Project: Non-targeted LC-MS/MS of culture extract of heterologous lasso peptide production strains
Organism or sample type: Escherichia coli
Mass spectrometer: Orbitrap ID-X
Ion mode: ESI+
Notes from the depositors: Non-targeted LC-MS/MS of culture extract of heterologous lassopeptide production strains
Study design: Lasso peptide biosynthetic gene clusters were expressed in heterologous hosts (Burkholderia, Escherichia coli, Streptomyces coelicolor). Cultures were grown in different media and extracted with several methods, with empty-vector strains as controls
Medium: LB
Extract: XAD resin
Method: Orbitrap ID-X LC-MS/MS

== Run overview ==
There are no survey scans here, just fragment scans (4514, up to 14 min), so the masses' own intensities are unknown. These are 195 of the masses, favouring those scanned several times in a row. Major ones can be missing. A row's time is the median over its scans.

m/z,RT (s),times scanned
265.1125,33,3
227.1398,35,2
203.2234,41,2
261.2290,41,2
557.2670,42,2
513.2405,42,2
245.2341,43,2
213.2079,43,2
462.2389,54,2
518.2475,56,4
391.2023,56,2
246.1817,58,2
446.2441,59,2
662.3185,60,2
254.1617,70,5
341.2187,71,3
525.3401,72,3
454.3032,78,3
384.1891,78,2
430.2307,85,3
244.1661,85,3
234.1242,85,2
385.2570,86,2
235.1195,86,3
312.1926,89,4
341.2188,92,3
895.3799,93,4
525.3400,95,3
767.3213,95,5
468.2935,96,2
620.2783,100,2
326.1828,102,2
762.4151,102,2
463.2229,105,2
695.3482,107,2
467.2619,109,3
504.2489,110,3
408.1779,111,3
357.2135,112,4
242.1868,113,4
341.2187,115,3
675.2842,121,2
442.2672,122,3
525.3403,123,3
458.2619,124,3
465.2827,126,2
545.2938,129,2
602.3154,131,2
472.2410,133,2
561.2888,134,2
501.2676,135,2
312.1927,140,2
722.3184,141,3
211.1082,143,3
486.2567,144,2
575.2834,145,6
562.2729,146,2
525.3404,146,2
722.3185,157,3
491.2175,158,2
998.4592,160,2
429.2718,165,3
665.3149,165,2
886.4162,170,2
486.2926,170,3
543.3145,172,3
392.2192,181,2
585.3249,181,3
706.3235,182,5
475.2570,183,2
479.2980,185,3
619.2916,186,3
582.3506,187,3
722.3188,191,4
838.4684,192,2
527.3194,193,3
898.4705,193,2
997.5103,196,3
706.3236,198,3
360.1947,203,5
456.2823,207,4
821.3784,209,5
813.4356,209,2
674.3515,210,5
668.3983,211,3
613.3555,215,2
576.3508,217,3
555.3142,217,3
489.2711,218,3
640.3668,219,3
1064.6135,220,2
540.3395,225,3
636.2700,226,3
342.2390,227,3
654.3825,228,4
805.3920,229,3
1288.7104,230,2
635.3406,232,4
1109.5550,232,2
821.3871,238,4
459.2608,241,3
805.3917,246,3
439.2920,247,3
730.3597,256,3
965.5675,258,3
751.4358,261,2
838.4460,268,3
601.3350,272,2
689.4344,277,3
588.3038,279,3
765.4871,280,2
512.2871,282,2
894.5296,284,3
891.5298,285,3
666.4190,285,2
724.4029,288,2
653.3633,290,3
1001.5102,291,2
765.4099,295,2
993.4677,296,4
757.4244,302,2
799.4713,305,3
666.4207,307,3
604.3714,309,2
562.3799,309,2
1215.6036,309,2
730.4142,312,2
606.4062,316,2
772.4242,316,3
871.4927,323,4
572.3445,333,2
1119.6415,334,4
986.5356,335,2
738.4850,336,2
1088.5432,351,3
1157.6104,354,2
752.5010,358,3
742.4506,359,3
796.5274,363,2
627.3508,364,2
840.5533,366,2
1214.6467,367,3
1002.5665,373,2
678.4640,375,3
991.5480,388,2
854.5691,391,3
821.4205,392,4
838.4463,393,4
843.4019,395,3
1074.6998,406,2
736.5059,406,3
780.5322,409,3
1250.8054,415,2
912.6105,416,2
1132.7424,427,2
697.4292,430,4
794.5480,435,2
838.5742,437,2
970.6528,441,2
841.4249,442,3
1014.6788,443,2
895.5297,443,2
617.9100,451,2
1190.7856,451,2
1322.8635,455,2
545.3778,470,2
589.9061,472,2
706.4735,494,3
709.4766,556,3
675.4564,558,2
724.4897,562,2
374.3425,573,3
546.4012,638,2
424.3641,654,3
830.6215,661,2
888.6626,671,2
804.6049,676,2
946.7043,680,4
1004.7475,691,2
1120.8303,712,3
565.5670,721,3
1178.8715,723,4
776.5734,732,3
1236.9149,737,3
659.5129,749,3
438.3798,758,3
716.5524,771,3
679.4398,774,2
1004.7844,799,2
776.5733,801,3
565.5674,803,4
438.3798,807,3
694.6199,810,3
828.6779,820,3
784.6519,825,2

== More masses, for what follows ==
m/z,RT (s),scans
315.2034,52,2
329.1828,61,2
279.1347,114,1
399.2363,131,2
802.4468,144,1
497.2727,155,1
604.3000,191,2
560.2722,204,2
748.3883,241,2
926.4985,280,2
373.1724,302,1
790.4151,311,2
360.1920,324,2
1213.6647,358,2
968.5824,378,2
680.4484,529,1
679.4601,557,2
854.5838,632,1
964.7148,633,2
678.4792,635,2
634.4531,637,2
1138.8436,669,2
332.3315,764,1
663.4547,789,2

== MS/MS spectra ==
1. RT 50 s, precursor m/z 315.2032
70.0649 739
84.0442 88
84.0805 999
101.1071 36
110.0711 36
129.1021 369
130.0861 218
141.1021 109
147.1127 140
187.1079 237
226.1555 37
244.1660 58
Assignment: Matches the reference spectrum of alanylprolyllysine. Formula C14H26N4O4, ion [M+H]+, structure CC(N)C(=O)N1CCCC1C(=O)NC(CCCCN)C(=O)O.
Peak formulas, by exact mass: 70.0649: C4H8N+ pyrrolinium (proline/pyrrolidine immonium); 84.0805: C5H10N+; 101.1071: C5H13N2+; 129.1021: C6H13N2O+; 130.0861: C6H12NO2+ (*C(CCCCN)C(=O)O); 141.1021: C7H13N2O+ (*C1CCCN1C(=O)C(C)N); 147.1127: C6H15N2O2+ (*NC(CCCCN)C(=O)O); 187.1079: C8H15N2O3+; 226.1555: C11H20N3O2+ (loss of C3H7NO2); 244.1660: C11H22N3O3+ (*N1CCCC1C(=O)NC(CCCCN)C(=O)O)

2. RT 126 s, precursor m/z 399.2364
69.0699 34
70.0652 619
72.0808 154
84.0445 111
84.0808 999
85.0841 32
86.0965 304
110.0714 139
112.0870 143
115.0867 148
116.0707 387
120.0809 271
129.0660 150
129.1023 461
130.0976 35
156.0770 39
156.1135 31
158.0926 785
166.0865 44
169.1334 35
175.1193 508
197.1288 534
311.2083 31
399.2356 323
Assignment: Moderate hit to Pyroglutamylisoleucylarginine, CCC(C)C(NC(=O)C1CCC(=O)N1)C(=O)NC(CCCN=C(N)N)C(=O)O; C17H30N6O5 as [M+H]+. The formula is firmer than the structure.
Peak formulas, by exact mass: 69.0699: C5H9+; 70.0652: C4H8N+; 72.0808: C4H10N+; 84.0445: C4H6NO+; 84.0808: C5H10N+; 86.0965: C5H12N+; 110.0714: C5H8N3+; 112.0870: C5H10N3+; 115.0867: C5H11N2O+; 116.0707: C5H10NO2+; 129.0660: C5H9N2O2+; 130.0976: C5H12N3O+; 156.1135: C7H14N3O+; 158.0926: C6H12N3O2+; 169.1334: C9H17N2O+; 175.1193: C6H15N4O2+; 197.1288: C10H17N2O2+; 311.2083: C15H27N4O3+ (loss of C2H4N2O2); 399.2356: C17H31N6O5+ (precursor)

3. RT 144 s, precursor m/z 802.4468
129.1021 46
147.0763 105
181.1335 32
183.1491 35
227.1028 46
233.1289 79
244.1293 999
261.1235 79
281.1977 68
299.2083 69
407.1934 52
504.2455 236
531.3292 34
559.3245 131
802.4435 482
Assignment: Tentatively CC(NC(=O)C(N)CCCCN)C(=O)NC(C(=O)N1CCCC1C(=O)NC(Cc1ccc(O)cc1)C(=O)N1CCCC1C(=O)NC(CCC(N)=O)C(=O)O)C(C)C or a related isomer (C38H59N9O10, [M+H]+). Estimated probability 0.55. Likely class: Carboxylic acids and derivatives.
Peak formulas, by exact mass: 129.1021: C6H13N2O+; 147.0763: C5H11N2O3+; 227.1028: C10H15N2O4+; 233.1289: C13H17N2O2+; 244.1293: C10H18N3O4+; 261.1235: C14H17N2O3+; 281.1977: C14H25N4O2+; 299.2083: C14H27N4O3+; 504.2455: C24H34N5O7+; 802.4435: C38H60N9O10+ (precursor)

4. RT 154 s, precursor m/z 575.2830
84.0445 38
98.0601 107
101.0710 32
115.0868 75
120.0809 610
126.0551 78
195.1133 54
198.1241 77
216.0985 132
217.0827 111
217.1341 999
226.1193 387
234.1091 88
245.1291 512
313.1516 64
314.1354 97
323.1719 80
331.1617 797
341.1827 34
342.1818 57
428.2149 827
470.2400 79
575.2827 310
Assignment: Likely NC(=O)CCC(NC(=O)C1CCCN1C(=O)C1CCCN1C(=O)C(N)Cc1ccccc1)C(=O)NC(CO)C(=O)O or a close isomer (C27H38N6O8, [M+H]+). Estimated probability 0.79. Likely class: Polypeptides.
Peak formulas, by exact mass: 98.0601: C5H8NO+; 115.0868: C5H11N2O+; 120.0809: C8H10N+; 126.0551: C6H8NO2+; 195.1133: C10H15N2O2+; 198.1241: C9H16N3O2+; 216.0985: C8H14N3O4+; 217.1341: C13H17N2O+; 226.1193: C10H16N3O3+; 234.1091: C8H16N3O5+; 245.1291: C14H17N2O2+; 313.1516: C13H21N4O5+; 314.1354: C13H20N3O6+; 323.1719: C15H23N4O4+; 331.1617: C13H23N4O6+; 342.1818: C19H24N3O3+; 428.2149: C18H30N5O7+; 470.2400: C24H32N5O5+; 575.2827: C27H39N6O8+ (precursor)

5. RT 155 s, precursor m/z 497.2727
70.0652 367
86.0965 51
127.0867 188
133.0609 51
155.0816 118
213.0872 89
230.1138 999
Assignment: Tentatively CCC(C)C(NC(=O)C1CCCN1C(=O)CN)C(=O)N1CCCC1C(=O)NC(CC(N)=O)C(=O)O or a related isomer (C22H36N6O7, [M+H]+). Estimated probability 0.52. Likely class: Polypeptides.
Possible structures for C22H36N6O7 [M+H]+ (probability): 0.20 CCC(C)C(NC(=O)C1CCCN1C(=O)CN)C(=O)N1CCCC1C(=O)NC(CC(N)=O)C(=O)O; 0.06 CC(C)CC(NC(=O)C1CCCN1C(=O)CN)C(=O)N1CCCC1C(=O)NC(CC(N)=O)C(=O)O (in silico); 0.74 none of these
Peak formulas, by exact mass: 70.0652: C4H8N+; 86.0965: C5H12N+; 127.0867: C6H11N2O+; 133.0609: C4H9N2O3+; 155.0816: C7H11N2O2+; 213.0872: C9H13N2O4+; 230.1138: C9H16N3O4+

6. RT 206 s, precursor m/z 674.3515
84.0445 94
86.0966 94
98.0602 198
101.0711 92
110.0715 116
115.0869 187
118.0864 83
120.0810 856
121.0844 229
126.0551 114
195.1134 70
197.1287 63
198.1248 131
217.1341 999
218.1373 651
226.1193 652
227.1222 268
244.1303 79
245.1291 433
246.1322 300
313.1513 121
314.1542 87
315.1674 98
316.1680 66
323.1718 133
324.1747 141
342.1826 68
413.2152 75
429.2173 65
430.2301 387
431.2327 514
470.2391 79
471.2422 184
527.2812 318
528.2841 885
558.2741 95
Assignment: Likely CC(C)C(NC(=O)C(CO)NC(=O)C(CCC(N)=O)NC(=O)C1CCCN1C(=O)C1CCCN1C(=O)C(N)Cc1ccccc1)C(=O)O or a close isomer (C32H47N7O9, [M+H]+). Estimated probability 0.75. Likely class: Polypeptides.
Peak formulas, by exact mass: 84.0445: C4H6NO+; 86.0966: C5H12N+; 98.0602: C5H8NO+; 101.0711: C4H9N2O+; 110.0715: C5H8N3+; 115.0869: C5H11N2O+; 118.0864: C5H12NO2+; 120.0810: C8H10N+; 126.0551: C6H8NO2+; 195.1134: C10H15N2O2+; 197.1287: C10H17N2O2+; 217.1341: C13H17N2O+; 226.1193: C10H16N3O3+; 245.1291: C14H17N2O2+; 313.1513: C13H21N4O5+; 314.1542: C22H20NO+; 315.1674: C13H23N4O5+; 323.1718: C15H23N4O4+; 324.1747: C24H22N+; 413.2152: C17H29N6O6+; 430.2301: C18H32N5O7+; 431.2327: C27H31N2O3+; 527.2812: C23H39N6O8+; 558.2741: C31H36N5O5+

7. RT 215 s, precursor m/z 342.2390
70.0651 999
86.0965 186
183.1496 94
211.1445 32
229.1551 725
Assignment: [M+H]+ of diprotin A (C17H31N3O4); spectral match. CCC(C)C(N)C(=O)N1CCCC1C(=O)NC(C(=O)O)C(C)CC A positional isomer or stereoisomer could give the same spectrum. (Organic acids and derivatives > Carboxylic acids and derivatives).
Peak formulas, by exact mass: 70.0651: C4H8N+; 86.0965: C5H12N+; 183.1496: C10H19N2O+; 211.1445: C11H19N2O2+; 229.1551: C11H21N2O3+

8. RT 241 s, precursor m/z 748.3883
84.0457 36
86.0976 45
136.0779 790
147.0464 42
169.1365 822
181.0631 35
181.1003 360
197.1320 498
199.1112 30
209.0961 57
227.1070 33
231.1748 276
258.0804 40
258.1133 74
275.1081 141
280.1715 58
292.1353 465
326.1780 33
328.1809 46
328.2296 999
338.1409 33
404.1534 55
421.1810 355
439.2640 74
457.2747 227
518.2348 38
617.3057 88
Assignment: Tentatively CC(C)CC(NC(=O)C(NC(=O)C1CCCN1C(=O)C(CCC(=O)O)NC(=O)C(CCC(N)=O)NC(=O)C(N)Cc1ccc(O)cc1)C(C)C)C(=O)O or a related isomer (C35H53N7O11, [M+H]+). Estimated probability 0.51. Likely class: Carboxylic acids and derivatives. This scan alone may not settle the call.
Possible structures for C35H53N7O11 [M+H]+ (probability): 0.30 CC(C)CC(NC(=O)C(NC(=O)C1CCCN1C(=O)C(CCC(=O)O)NC(=O)C(CCC(N)=O)NC(=O)C(N)Cc1ccc(O)cc1)C(C)C)C(=O)O; 0.70 none of these
Peak formulas, by exact mass: 181.1003: C14H13+; 197.1320: C15H17+; 209.0961: C15H13O+; 231.1748: C16H23O+; 258.1133: C15H16NO3+; 292.1353: C8H18N7O5+; 328.1809: C22H22N3+; 328.2296: C10H30N7O5+; 404.1534: C13H22N7O8+; 421.1810: C17H29N2O10+; 617.3057: C32H45N2O10+

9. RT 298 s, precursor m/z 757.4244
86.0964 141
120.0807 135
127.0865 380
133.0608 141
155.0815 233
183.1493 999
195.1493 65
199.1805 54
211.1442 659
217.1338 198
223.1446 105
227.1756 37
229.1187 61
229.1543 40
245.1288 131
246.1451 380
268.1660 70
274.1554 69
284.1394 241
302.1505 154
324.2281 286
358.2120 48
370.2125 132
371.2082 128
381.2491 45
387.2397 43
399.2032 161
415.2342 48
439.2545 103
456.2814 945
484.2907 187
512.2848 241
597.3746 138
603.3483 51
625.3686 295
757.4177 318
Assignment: Tentatively CCC(C)C(NC(=O)C1CCCN1C(=O)C(Cc1ccccc1)NC(=O)C1CCCN1C(=O)CN)C(=O)NC(CC(C)C)C(=O)NC(CC(N)=O)C(=O)O or a related isomer (C37H56N8O9, [M+H]+). Estimated probability 0.50.
Possible structures for C37H56N8O9 [M+H]+ (probability): 0.10 CCC(C)C(NC(=O)C1CCCN1C(=O)C(Cc1ccccc1)NC(=O)C1CCCN1C(=O)CN)C(=O)NC(CC(C)C)C(=O)NC(CC(N)=O)C(=O)O; 0.90 none of these
Peak formulas, by exact mass: 86.0964: C5H12N+; 120.0807: C8H10N+; 127.0865: C6H11N2O+; 133.0608: C4H9N2O3+; 155.0815: C7H11N2O2+; 183.1493: C10H19N2O+; 195.1493: C11H19N2O+; 199.1805: C11H23N2O+; 211.1442: C11H19N2O2+; 217.1338: C13H17N2O+; 223.1446: C12H19N2O2+; 229.1187: C10H17N2O4+; 229.1543: C11H21N2O3+; 245.1288: C14H17N2O2+; 246.1451: C10H20N3O4+; 268.1660: C13H22N3O3+; 274.1554: C15H20N3O2+; 284.1394: C16H18N3O2+; 302.1505: C16H20N3O3+; 324.2281: C17H30N3O3+; 358.2120: C20H28N3O3+; 370.2125: C21H28N3O3+; 439.2545: C21H35N4O6+; 456.2814: C21H38N5O6+; 757.4177: C37H57N8O9+ (precursor)

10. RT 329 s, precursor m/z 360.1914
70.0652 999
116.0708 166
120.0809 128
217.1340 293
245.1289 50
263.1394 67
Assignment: Likely Pro-Phe-Pro, O=C(NC(Cc1ccccc1)C(=O)N1CCCC1C(=O)O)C1CCCN1 or a close isomer (C19H25N3O4, [M+H]+). Estimated probability 0.75. Likely class: Polypeptides.
Peak formulas, by exact mass: 70.0652: C4H8N+; 116.0708: C5H10NO2+; 120.0809: C8H10N+; 217.1340: C13H17N2O+; 245.1289: C14H17N2O2+; 263.1394: C14H19N2O3+ (loss of C5H7NO)

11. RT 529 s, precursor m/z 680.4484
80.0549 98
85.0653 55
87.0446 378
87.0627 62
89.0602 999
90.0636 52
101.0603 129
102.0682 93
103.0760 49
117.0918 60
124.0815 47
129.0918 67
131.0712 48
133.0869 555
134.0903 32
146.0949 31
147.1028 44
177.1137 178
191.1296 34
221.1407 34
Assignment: Tentatively OCCOCCOCCOCCOCCOCCOCCCCOCCOCCOCCOCCOCCOCCOCCO or a related isomer (C30H62O15, [M+NH4]+). Estimated probability 0.51.
Peak formulas, by exact mass: 85.0653: C5H9O+; 87.0446: C4H7O2+; 89.0602: C4H9O2+; 101.0603: C5H9O2+; 103.0760: C5H11O2+; 117.0918: C6H13O2+; 129.0918: C7H13O2+; 131.0712: C6H11O3+; 133.0869: C6H13O3+

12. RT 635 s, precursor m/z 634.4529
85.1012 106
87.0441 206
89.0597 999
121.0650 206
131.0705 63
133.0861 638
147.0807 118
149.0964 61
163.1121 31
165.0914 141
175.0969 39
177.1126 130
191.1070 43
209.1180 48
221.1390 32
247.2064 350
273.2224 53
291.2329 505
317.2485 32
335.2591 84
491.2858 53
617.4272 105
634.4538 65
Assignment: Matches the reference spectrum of Nonoxynol-9. Formula C33H60O10, ion [M+NH4]+, structure CCCCCCCCCc1ccc(OCCOCCOCCOCCOCCOCCOCCOCCOCCO)cc1. Class: Phenol ethers.
Peak formulas, by exact mass: 85.1012: C6H13+ (*CCCCCC); 87.0441: C4H7O2+; 89.0597: C4H9O2+ (*CCOCCO); 121.0650: C8H9O+; 131.0705: C6H11O3+; 133.0861: C6H13O3+ (*CCOCCOCCO); 147.0807: C10H11O+; 149.0964: C10H13O+; 163.1121: C11H15O+; 165.0914: C10H13O2+; 175.0969: C8H15O4+; 177.1126: C8H17O4+ (*CCOCCOCCOCCO); 191.1070: C12H15O2+; 209.1180: C12H17O3+; 221.1390: C10H21O5+ (*CCOCCOCCOCCOCCO); 247.2064: C17H27O+ (*CCOc1ccc(CCCCCCCCC)cc1); 273.2224: C19H29O+; 291.2329: C19H31O2+ (*CCOCCOc1ccc(CCCCCCCCC)cc1); 335.2591: C21H35O3+ (*CCOCCOCCOc1ccc(CCCCCCCCC)cc1); 491.2858: C24H43O10+ (*c1ccc(OCCOCCOCCOCCOCCOCCOCCOCCOCCO)cc1); 617.4272: C33H61O10+ (loss of NH3); 634.4538: C33H64NO10+ (precursor)

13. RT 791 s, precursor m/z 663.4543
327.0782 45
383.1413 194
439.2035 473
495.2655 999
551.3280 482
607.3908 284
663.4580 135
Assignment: C42H63O4P, seen as [M+H]+. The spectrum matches Tris(2,4-di-tert-butylphenyl)phosphate, CC(C)(C)c1ccc(OP(=O)(Oc2ccc(C(C)(C)C)cc2C(C)(C)C)Oc2ccc(C(C)(C)C)cc2C(C)(C)C)c(C(C)(C)C)c1 (MSI level 2).
Peak formulas, by exact mass: 383.1413: C22H24O4P+; 439.2035: C26H32O4P+; 495.2655: C30H40O4P+; 551.3280: C34H48O4P+; 607.3908: C38H56O4P+ (loss of C4H8); 663.4580: C42H64O4P+ (precursor)

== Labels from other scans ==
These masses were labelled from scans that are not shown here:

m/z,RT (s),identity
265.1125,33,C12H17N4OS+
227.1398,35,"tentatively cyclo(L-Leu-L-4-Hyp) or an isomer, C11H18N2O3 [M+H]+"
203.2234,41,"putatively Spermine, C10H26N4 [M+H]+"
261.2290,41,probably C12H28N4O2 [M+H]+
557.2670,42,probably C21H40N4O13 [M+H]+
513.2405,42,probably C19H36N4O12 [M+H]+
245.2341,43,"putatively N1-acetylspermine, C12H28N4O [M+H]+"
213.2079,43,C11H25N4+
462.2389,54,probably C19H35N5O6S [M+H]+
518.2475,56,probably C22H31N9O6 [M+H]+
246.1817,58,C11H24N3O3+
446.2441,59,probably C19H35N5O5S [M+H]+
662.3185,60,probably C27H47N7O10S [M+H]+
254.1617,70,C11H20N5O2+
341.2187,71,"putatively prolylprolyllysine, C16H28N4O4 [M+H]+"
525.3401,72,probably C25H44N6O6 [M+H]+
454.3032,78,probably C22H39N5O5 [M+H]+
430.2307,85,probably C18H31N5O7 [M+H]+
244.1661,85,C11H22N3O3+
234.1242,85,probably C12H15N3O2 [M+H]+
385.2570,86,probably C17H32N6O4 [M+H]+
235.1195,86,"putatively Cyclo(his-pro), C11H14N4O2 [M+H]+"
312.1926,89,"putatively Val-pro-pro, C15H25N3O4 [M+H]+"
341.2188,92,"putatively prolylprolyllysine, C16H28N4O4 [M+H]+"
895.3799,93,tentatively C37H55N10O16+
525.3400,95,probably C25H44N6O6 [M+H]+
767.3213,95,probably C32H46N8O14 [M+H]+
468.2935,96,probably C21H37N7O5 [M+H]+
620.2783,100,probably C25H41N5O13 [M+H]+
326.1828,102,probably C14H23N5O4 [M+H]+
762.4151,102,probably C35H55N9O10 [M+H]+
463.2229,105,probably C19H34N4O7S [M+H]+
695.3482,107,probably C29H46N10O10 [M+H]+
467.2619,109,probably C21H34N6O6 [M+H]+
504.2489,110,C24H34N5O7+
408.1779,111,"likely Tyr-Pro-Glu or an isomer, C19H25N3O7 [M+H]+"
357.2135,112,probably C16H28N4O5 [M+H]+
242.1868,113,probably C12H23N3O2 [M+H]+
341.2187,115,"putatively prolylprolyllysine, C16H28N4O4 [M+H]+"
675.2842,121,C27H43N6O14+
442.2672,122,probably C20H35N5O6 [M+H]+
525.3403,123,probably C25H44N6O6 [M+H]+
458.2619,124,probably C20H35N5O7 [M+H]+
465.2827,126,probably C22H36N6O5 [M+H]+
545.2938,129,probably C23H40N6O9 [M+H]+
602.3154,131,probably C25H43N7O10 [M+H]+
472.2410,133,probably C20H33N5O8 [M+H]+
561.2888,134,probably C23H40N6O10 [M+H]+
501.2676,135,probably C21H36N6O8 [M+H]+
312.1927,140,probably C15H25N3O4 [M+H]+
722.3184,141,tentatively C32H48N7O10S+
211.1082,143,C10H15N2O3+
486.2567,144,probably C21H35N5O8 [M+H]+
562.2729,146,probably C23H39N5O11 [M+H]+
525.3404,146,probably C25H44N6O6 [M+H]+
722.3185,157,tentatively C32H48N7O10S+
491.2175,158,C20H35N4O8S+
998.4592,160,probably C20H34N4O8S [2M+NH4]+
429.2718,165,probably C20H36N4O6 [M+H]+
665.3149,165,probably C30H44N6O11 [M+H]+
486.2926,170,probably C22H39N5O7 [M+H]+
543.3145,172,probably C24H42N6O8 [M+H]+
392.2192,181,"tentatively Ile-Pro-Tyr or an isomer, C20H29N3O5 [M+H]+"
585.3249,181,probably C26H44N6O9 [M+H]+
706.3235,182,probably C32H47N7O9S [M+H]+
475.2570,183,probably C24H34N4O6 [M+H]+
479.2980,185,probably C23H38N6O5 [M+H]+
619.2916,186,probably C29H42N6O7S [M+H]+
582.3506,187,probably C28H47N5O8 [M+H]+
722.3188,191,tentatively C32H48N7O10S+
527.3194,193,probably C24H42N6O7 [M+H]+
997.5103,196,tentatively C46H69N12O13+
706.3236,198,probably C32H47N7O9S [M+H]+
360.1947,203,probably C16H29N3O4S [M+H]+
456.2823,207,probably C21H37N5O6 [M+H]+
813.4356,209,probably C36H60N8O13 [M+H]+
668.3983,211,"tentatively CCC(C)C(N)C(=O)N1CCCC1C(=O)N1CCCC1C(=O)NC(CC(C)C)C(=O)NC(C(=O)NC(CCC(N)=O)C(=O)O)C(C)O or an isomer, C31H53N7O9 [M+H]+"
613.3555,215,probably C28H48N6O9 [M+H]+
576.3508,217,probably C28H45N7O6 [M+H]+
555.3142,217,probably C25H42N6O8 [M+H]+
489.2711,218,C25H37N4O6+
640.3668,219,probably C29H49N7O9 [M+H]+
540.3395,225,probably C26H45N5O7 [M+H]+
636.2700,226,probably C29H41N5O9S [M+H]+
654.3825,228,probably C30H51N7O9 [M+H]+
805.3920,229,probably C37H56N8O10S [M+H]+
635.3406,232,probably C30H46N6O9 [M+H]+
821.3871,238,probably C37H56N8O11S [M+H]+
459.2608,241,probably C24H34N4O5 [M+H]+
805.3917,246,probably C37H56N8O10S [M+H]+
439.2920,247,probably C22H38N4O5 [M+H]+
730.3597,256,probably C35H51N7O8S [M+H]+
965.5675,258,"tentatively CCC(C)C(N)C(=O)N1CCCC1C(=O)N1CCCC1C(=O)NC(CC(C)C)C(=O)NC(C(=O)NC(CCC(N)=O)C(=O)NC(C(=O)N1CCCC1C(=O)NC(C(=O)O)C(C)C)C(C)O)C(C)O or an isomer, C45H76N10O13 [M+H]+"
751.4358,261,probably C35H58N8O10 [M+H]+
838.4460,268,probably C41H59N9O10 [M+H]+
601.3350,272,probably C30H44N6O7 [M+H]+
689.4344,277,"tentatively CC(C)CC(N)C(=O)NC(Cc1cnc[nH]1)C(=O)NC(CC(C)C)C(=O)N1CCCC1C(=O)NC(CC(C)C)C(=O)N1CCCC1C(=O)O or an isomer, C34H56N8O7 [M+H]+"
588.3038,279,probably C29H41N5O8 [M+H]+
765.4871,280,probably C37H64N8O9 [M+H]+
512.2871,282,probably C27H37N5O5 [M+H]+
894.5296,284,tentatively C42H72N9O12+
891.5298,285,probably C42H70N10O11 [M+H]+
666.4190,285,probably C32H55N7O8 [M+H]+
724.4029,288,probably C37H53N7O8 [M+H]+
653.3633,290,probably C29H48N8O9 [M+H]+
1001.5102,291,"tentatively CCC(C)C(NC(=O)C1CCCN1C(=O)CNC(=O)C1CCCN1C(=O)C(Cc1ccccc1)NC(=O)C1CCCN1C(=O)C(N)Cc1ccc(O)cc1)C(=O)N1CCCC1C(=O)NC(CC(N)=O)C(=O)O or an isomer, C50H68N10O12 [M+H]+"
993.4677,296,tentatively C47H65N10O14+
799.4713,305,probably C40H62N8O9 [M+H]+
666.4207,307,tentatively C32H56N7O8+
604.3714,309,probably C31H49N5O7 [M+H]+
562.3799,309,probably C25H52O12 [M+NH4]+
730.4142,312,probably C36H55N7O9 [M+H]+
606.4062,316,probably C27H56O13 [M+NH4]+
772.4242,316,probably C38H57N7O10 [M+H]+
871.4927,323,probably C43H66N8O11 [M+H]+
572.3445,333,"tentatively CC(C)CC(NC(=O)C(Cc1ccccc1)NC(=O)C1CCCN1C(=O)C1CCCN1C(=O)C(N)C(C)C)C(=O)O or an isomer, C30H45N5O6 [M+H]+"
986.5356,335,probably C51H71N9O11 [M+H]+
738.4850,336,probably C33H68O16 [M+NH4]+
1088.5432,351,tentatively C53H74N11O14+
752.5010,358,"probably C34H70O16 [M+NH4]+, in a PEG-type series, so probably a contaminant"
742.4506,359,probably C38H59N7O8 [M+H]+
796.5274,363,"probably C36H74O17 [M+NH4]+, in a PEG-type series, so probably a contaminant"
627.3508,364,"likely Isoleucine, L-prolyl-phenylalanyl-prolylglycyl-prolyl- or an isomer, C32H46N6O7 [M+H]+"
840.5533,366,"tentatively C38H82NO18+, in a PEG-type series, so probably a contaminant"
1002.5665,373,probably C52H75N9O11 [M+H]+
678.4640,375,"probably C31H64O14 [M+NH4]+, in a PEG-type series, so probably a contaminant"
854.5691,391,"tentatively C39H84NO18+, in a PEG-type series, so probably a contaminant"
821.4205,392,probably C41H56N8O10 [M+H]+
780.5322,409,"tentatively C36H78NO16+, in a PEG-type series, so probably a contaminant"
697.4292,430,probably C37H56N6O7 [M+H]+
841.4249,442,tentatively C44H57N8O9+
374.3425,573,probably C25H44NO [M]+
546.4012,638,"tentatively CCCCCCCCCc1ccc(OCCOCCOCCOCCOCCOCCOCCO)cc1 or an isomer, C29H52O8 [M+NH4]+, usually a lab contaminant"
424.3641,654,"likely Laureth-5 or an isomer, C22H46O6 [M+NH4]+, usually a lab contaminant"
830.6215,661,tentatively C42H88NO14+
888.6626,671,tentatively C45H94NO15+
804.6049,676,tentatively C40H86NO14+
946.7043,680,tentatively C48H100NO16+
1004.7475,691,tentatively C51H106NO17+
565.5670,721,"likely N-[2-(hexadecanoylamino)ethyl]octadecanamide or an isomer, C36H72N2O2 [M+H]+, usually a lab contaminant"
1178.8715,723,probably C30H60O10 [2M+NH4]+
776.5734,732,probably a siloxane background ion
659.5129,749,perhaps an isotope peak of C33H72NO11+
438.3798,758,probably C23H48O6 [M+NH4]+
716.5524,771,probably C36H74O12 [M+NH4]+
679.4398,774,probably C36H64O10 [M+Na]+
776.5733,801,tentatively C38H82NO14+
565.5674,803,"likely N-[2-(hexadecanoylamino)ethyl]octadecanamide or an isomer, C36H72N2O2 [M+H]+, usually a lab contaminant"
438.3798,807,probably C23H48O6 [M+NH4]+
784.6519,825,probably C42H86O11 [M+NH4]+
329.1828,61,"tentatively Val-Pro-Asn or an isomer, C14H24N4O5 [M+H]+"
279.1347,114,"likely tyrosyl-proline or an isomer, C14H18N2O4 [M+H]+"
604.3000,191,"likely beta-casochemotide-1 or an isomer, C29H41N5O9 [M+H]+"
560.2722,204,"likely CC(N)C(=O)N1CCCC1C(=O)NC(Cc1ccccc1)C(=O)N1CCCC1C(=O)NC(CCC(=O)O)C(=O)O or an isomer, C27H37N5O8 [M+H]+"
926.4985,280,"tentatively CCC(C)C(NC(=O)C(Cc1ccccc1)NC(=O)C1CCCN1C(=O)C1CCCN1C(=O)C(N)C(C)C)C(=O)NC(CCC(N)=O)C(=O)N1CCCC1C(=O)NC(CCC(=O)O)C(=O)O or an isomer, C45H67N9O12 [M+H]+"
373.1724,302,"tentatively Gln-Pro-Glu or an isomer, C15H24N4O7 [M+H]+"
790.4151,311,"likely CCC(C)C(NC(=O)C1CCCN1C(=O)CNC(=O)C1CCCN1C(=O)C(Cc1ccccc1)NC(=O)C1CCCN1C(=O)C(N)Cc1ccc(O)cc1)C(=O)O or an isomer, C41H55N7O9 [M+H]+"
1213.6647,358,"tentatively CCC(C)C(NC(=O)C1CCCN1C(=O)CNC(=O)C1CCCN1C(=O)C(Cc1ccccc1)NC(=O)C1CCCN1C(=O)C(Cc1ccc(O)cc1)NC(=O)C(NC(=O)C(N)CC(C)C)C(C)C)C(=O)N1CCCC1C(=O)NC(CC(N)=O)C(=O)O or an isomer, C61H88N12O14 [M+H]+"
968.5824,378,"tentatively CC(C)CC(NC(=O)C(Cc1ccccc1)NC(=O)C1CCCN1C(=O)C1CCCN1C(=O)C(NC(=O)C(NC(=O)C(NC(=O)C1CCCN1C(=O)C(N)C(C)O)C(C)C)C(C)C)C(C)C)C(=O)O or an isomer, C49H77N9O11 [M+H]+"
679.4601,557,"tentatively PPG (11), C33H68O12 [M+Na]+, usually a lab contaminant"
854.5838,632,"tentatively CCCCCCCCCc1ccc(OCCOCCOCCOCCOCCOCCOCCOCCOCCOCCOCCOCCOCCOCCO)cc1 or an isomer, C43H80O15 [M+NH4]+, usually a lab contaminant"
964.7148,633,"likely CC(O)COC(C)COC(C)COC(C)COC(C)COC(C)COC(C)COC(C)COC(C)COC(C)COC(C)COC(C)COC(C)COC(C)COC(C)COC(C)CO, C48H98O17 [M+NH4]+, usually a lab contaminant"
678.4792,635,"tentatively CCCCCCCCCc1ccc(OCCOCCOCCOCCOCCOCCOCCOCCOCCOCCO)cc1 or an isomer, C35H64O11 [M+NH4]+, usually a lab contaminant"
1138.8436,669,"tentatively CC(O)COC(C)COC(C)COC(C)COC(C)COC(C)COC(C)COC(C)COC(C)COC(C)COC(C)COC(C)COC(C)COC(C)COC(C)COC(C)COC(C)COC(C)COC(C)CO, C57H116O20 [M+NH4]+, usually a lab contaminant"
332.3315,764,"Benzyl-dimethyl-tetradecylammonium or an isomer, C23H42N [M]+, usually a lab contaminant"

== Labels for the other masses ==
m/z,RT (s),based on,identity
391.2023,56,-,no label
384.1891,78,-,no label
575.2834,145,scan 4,"likely NC(=O)CCC(NC(=O)C1CCCN1C(=O)C1CCCN1C(=O)C(N)Cc1ccccc1)C(=O)NC(CO)C(=O)O or an isomer, C27H38N6O8 [M+H]+"
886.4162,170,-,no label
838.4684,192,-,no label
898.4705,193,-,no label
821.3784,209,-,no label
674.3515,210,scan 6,"likely CC(C)C(NC(=O)C(CO)NC(=O)C(CCC(N)=O)NC(=O)C1CCCN1C(=O)C1CCCN1C(=O)C(N)Cc1ccccc1)C(=O)O or an isomer, C32H47N7O9 [M+H]+"
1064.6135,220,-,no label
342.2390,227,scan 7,"putatively diprotin A or an isomer, C17H31N3O4 [M+H]+"
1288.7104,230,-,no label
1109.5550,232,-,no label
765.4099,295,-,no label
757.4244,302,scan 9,"tentatively CCC(C)C(NC(=O)C1CCCN1C(=O)C(Cc1ccccc1)NC(=O)C1CCCN1C(=O)CN)C(=O)NC(CC(C)C)C(=O)NC(CC(N)=O)C(=O)O or an isomer, C37H56N8O9 [M+H]+"
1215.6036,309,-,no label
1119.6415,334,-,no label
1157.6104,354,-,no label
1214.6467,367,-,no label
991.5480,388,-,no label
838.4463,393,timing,probably [M+NH4]+ of the molecule that gives 821.4205 (C41H56N8O10)
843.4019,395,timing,probably [M+Na]+ of the molecule that gives 821.4205 (C41H56N8O10)
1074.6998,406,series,"probably an ethoxylated polymer, in a series 44.026 Da apart in neutral mass"
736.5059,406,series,"probably an ethoxylated polymer, in a series 44.026 Da apart in neutral mass"
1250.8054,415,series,"probably an ethoxylated polymer, in a series 44.026 Da apart in neutral mass"
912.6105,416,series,"probably an ethoxylated polymer, in a series 44.026 Da apart in neutral mass"
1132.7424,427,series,"probably an ethoxylated polymer, in a series 44.026 Da apart in neutral mass"
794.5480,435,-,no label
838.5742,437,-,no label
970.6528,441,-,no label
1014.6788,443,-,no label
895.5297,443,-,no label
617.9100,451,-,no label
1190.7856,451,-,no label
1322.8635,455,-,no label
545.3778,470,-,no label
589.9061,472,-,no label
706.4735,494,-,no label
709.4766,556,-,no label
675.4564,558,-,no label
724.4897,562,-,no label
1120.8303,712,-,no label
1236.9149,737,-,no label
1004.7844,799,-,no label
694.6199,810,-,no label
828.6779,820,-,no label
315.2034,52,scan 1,"putatively alanylprolyllysine, C14H26N4O4 [M+H]+"
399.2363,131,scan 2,"tentatively Pyroglutamylisoleucylarginine or an isomer, C17H30N6O5 [M+H]+"
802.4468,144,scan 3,"tentatively CC(NC(=O)C(N)CCCCN)C(=O)NC(C(=O)N1CCCC1C(=O)NC(Cc1ccc(O)cc1)C(=O)N1CCCC1C(=O)NC(CCC(N)=O)C(=O)O)C(C)C or an isomer, C38H59N9O10 [M+H]+"
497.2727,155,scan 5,"tentatively CCC(C)C(NC(=O)C1CCCN1C(=O)CN)C(=O)N1CCCC1C(=O)NC(CC(N)=O)C(=O)O or an isomer, C22H36N6O7 [M+H]+"
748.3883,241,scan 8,"tentatively CC(C)CC(NC(=O)C(NC(=O)C1CCCN1C(=O)C(CCC(=O)O)NC(=O)C(CCC(N)=O)NC(=O)C(N)Cc1ccc(O)cc1)C(C)C)C(=O)O or an isomer, C35H53N7O11 [M+H]+"
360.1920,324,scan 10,"likely Pro-Phe-Pro or an isomer, C19H25N3O4 [M+H]+"
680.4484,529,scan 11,"tentatively OCCOCCOCCOCCOCCOCCOCCCCOCCOCCOCCOCCOCCOCCOCCO or an isomer, C30H62O15 [M+NH4]+, usually a lab contaminant"
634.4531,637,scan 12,"putatively Nonoxynol-9, C33H60O10 [M+NH4]+, usually a lab contaminant"
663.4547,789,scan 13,"putatively Tris(2,4-di-tert-butylphenyl)phosphate, C42H63O4P [M+H]+, usually a lab contaminant"

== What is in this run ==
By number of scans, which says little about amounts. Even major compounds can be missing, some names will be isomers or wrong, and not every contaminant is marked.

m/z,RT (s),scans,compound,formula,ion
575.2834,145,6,likely NC(=O)CCC(NC(=O)C1CCCN1C(=O)C1CCCN1C(=O)C(N)Cc1ccccc1)C(=O)NC(CO)C(=O)O or an isomer,C27H38N6O8,[M+H]+
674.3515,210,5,likely CC(C)C(NC(=O)C(CO)NC(=O)C(CCC(N)=O)NC(=O)C1CCCN1C(=O)C1CCCN1C(=O)C(N)Cc1ccccc1)C(=O)O or an isomer,C32H47N7O9,[M+H]+
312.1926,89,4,putatively Val-pro-pro,C15H25N3O4,[M+H]+
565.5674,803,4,"likely N-[2-(hexadecanoylamino)ethyl]octadecanamide or an isomer, usually a lab contaminant",C36H72N2O2,[M+H]+
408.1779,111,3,likely Tyr-Pro-Glu or an isomer,C19H25N3O7,[M+H]+
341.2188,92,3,putatively prolylprolyllysine,C16H28N4O4,[M+H]+
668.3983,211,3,tentatively CCC(C)C(N)C(=O)N1CCCC1C(=O)N1CCCC1C(=O)NC(CC(C)C)C(=O)NC(C(=O)NC(CCC(N)=O)C(=O)O)C(C)O or an isomer,C31H53N7O9,[M+H]+
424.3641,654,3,"likely Laureth-5 or an isomer, usually a lab contaminant",C22H46O6,[M+NH4]+
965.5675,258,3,tentatively CCC(C)C(N)C(=O)N1CCCC1C(=O)N1CCCC1C(=O)NC(CC(C)C)C(=O)NC(C(=O)NC(CCC(N)=O)C(=O)NC(C(=O)N1CCCC1C(=O)NC(C(=O)O)C(C)C)C(C)O)C(C)O or an isomer,C45H76N10O13,[M+H]+
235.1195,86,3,putatively Cyclo(his-pro),C11H14N4O2,[M+H]+
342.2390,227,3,putatively diprotin A or an isomer,C17H31N3O4,[M+H]+
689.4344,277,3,tentatively CC(C)CC(N)C(=O)NC(Cc1cnc[nH]1)C(=O)NC(CC(C)C)C(=O)N1CCCC1C(=O)NC(CC(C)C)C(=O)N1CCCC1C(=O)O or an isomer,C34H56N8O7,[M+H]+
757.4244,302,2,tentatively CCC(C)C(NC(=O)C1CCCN1C(=O)C(Cc1ccccc1)NC(=O)C1CCCN1C(=O)CN)C(=O)NC(CC(C)C)C(=O)NC(CC(N)=O)C(=O)O or an isomer,C37H56N8O9,[M+H]+
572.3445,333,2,tentatively CC(C)CC(NC(=O)C(Cc1ccccc1)NC(=O)C1CCCN1C(=O)C1CCCN1C(=O)C(N)C(C)C)C(=O)O or an isomer,C30H45N5O6,[M+H]+
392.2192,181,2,tentatively Ile-Pro-Tyr or an isomer,C20H29N3O5,[M+H]+
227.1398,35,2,tentatively cyclo(L-Leu-L-4-Hyp) or an isomer,C11H18N2O3,[M+H]+
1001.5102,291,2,tentatively CCC(C)C(NC(=O)C1CCCN1C(=O)CNC(=O)C1CCCN1C(=O)C(Cc1ccccc1)NC(=O)C1CCCN1C(=O)C(N)Cc1ccc(O)cc1)C(=O)N1CCCC1C(=O)NC(CC(N)=O)C(=O)O or an isomer,C50H68N10O12,[M+H]+
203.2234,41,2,putatively Spermine,C10H26N4,[M+H]+
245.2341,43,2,putatively N1-acetylspermine,C12H28N4O,[M+H]+
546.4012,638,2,"tentatively CCCCCCCCCc1ccc(OCCOCCOCCOCCOCCOCCOCCO)cc1 or an isomer, usually a lab contaminant",C29H52O8,[M+NH4]+
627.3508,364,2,"likely Isoleucine, L-prolyl-phenylalanyl-prolylglycyl-prolyl- or an isomer",C32H46N6O7,[M+H]+
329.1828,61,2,tentatively Val-Pro-Asn or an isomer,C14H24N4O5,[M+H]+
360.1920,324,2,likely Pro-Phe-Pro or an isomer,C19H25N3O4,[M+H]+
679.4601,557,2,"tentatively PPG (11), usually a lab contaminant",C33H68O12,[M+Na]+
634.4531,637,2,"putatively Nonoxynol-9, usually a lab contaminant",C33H60O10,[M+NH4]+
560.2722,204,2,likely CC(N)C(=O)N1CCCC1C(=O)NC(Cc1ccccc1)C(=O)N1CCCC1C(=O)NC(CCC(=O)O)C(=O)O or an isomer,C27H37N5O8,[M+H]+
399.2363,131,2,tentatively Pyroglutamylisoleucylarginine or an isomer,C17H30N6O5,[M+H]+
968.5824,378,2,tentatively CC(C)CC(NC(=O)C(Cc1ccccc1)NC(=O)C1CCCN1C(=O)C1CCCN1C(=O)C(NC(=O)C(NC(=O)C(NC(=O)C1CCCN1C(=O)C(N)C(C)O)C(C)C)C(C)C)C(C)C)C(=O)O or an isomer,C49H77N9O11,[M+H]+
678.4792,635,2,"tentatively CCCCCCCCCc1ccc(OCCOCCOCCOCCOCCOCCOCCOCCOCCOCCO)cc1 or an isomer, usually a lab contaminant",C35H64O11,[M+NH4]+
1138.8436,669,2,"tentatively CC(O)COC(C)COC(C)COC(C)COC(C)COC(C)COC(C)COC(C)COC(C)COC(C)COC(C)COC(C)COC(C)COC(C)COC(C)COC(C)COC(C)COC(C)COC(C)CO, usually a lab contaminant",C57H116O20,[M+NH4]+
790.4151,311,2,likely CCC(C)C(NC(=O)C1CCCN1C(=O)CNC(=O)C1CCCN1C(=O)C(Cc1ccccc1)NC(=O)C1CCCN1C(=O)C(N)Cc1ccc(O)cc1)C(=O)O or an isomer,C41H55N7O9,[M+H]+
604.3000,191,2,likely beta-casochemotide-1 or an isomer,C29H41N5O9,[M+H]+
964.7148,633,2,"likely CC(O)COC(C)COC(C)COC(C)COC(C)COC(C)COC(C)COC(C)COC(C)COC(C)COC(C)COC(C)COC(C)COC(C)COC(C)COC(C)CO, usually a lab contaminant",C48H98O17,[M+NH4]+
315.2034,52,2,putatively alanylprolyllysine,C14H26N4O4,[M+H]+
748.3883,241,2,tentatively CC(C)CC(NC(=O)C(NC(=O)C1CCCN1C(=O)C(CCC(=O)O)NC(=O)C(CCC(N)=O)NC(=O)C(N)Cc1ccc(O)cc1)C(C)C)C(=O)O or an isomer,C35H53N7O11,[M+H]+
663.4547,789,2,"putatively Tris(2,4-di-tert-butylphenyl)phosphate, usually a lab contaminant",C42H63O4P,[M+H]+
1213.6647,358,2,tentatively CCC(C)C(NC(=O)C1CCCN1C(=O)CNC(=O)C1CCCN1C(=O)C(Cc1ccccc1)NC(=O)C1CCCN1C(=O)C(Cc1ccc(O)cc1)NC(=O)C(NC(=O)C(N)CC(C)C)C(C)C)C(=O)N1CCCC1C(=O)NC(CC(N)=O)C(=O)O or an isomer,C61H88N12O14,[M+H]+
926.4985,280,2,tentatively CCC(C)C(NC(=O)C(Cc1ccccc1)NC(=O)C1CCCN1C(=O)C1CCCN1C(=O)C(N)C(C)C)C(=O)NC(CCC(N)=O)C(=O)N1CCCC1C(=O)NC(CCC(=O)O)C(=O)O or an isomer,C45H67N9O12,[M+H]+
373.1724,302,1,tentatively Gln-Pro-Glu or an isomer,C15H24N4O7,[M+H]+
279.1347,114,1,likely tyrosyl-proline or an isomer,C14H18N2O4,[M+H]+
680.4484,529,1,"tentatively OCCOCCOCCOCCOCCOCCOCCCCOCCOCCOCCOCCOCCOCCOCCO or an isomer, usually a lab contaminant",C30H62O15,[M+NH4]+
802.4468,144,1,tentatively CC(NC(=O)C(N)CCCCN)C(=O)NC(C(=O)N1CCCC1C(=O)NC(Cc1ccc(O)cc1)C(=O)N1CCCC1C(=O)NC(CCC(N)=O)C(=O)O)C(C)C or an isomer,C38H59N9O10,[M+H]+
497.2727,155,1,tentatively CCC(C)C(NC(=O)C1CCCN1C(=O)CN)C(=O)N1CCCC1C(=O)NC(CC(N)=O)C(=O)O or an isomer,C22H36N6O7,[M+H]+
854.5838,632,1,"tentatively CCCCCCCCCc1ccc(OCCOCCOCCOCCOCCOCCOCCOCCOCCOCCOCCOCCOCCOCCO)cc1 or an isomer, usually a lab contaminant",C43H80O15,[M+NH4]+
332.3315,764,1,"Benzyl-dimethyl-tetradecylammonium or an isomer, usually a lab contaminant",C23H42N,[M]+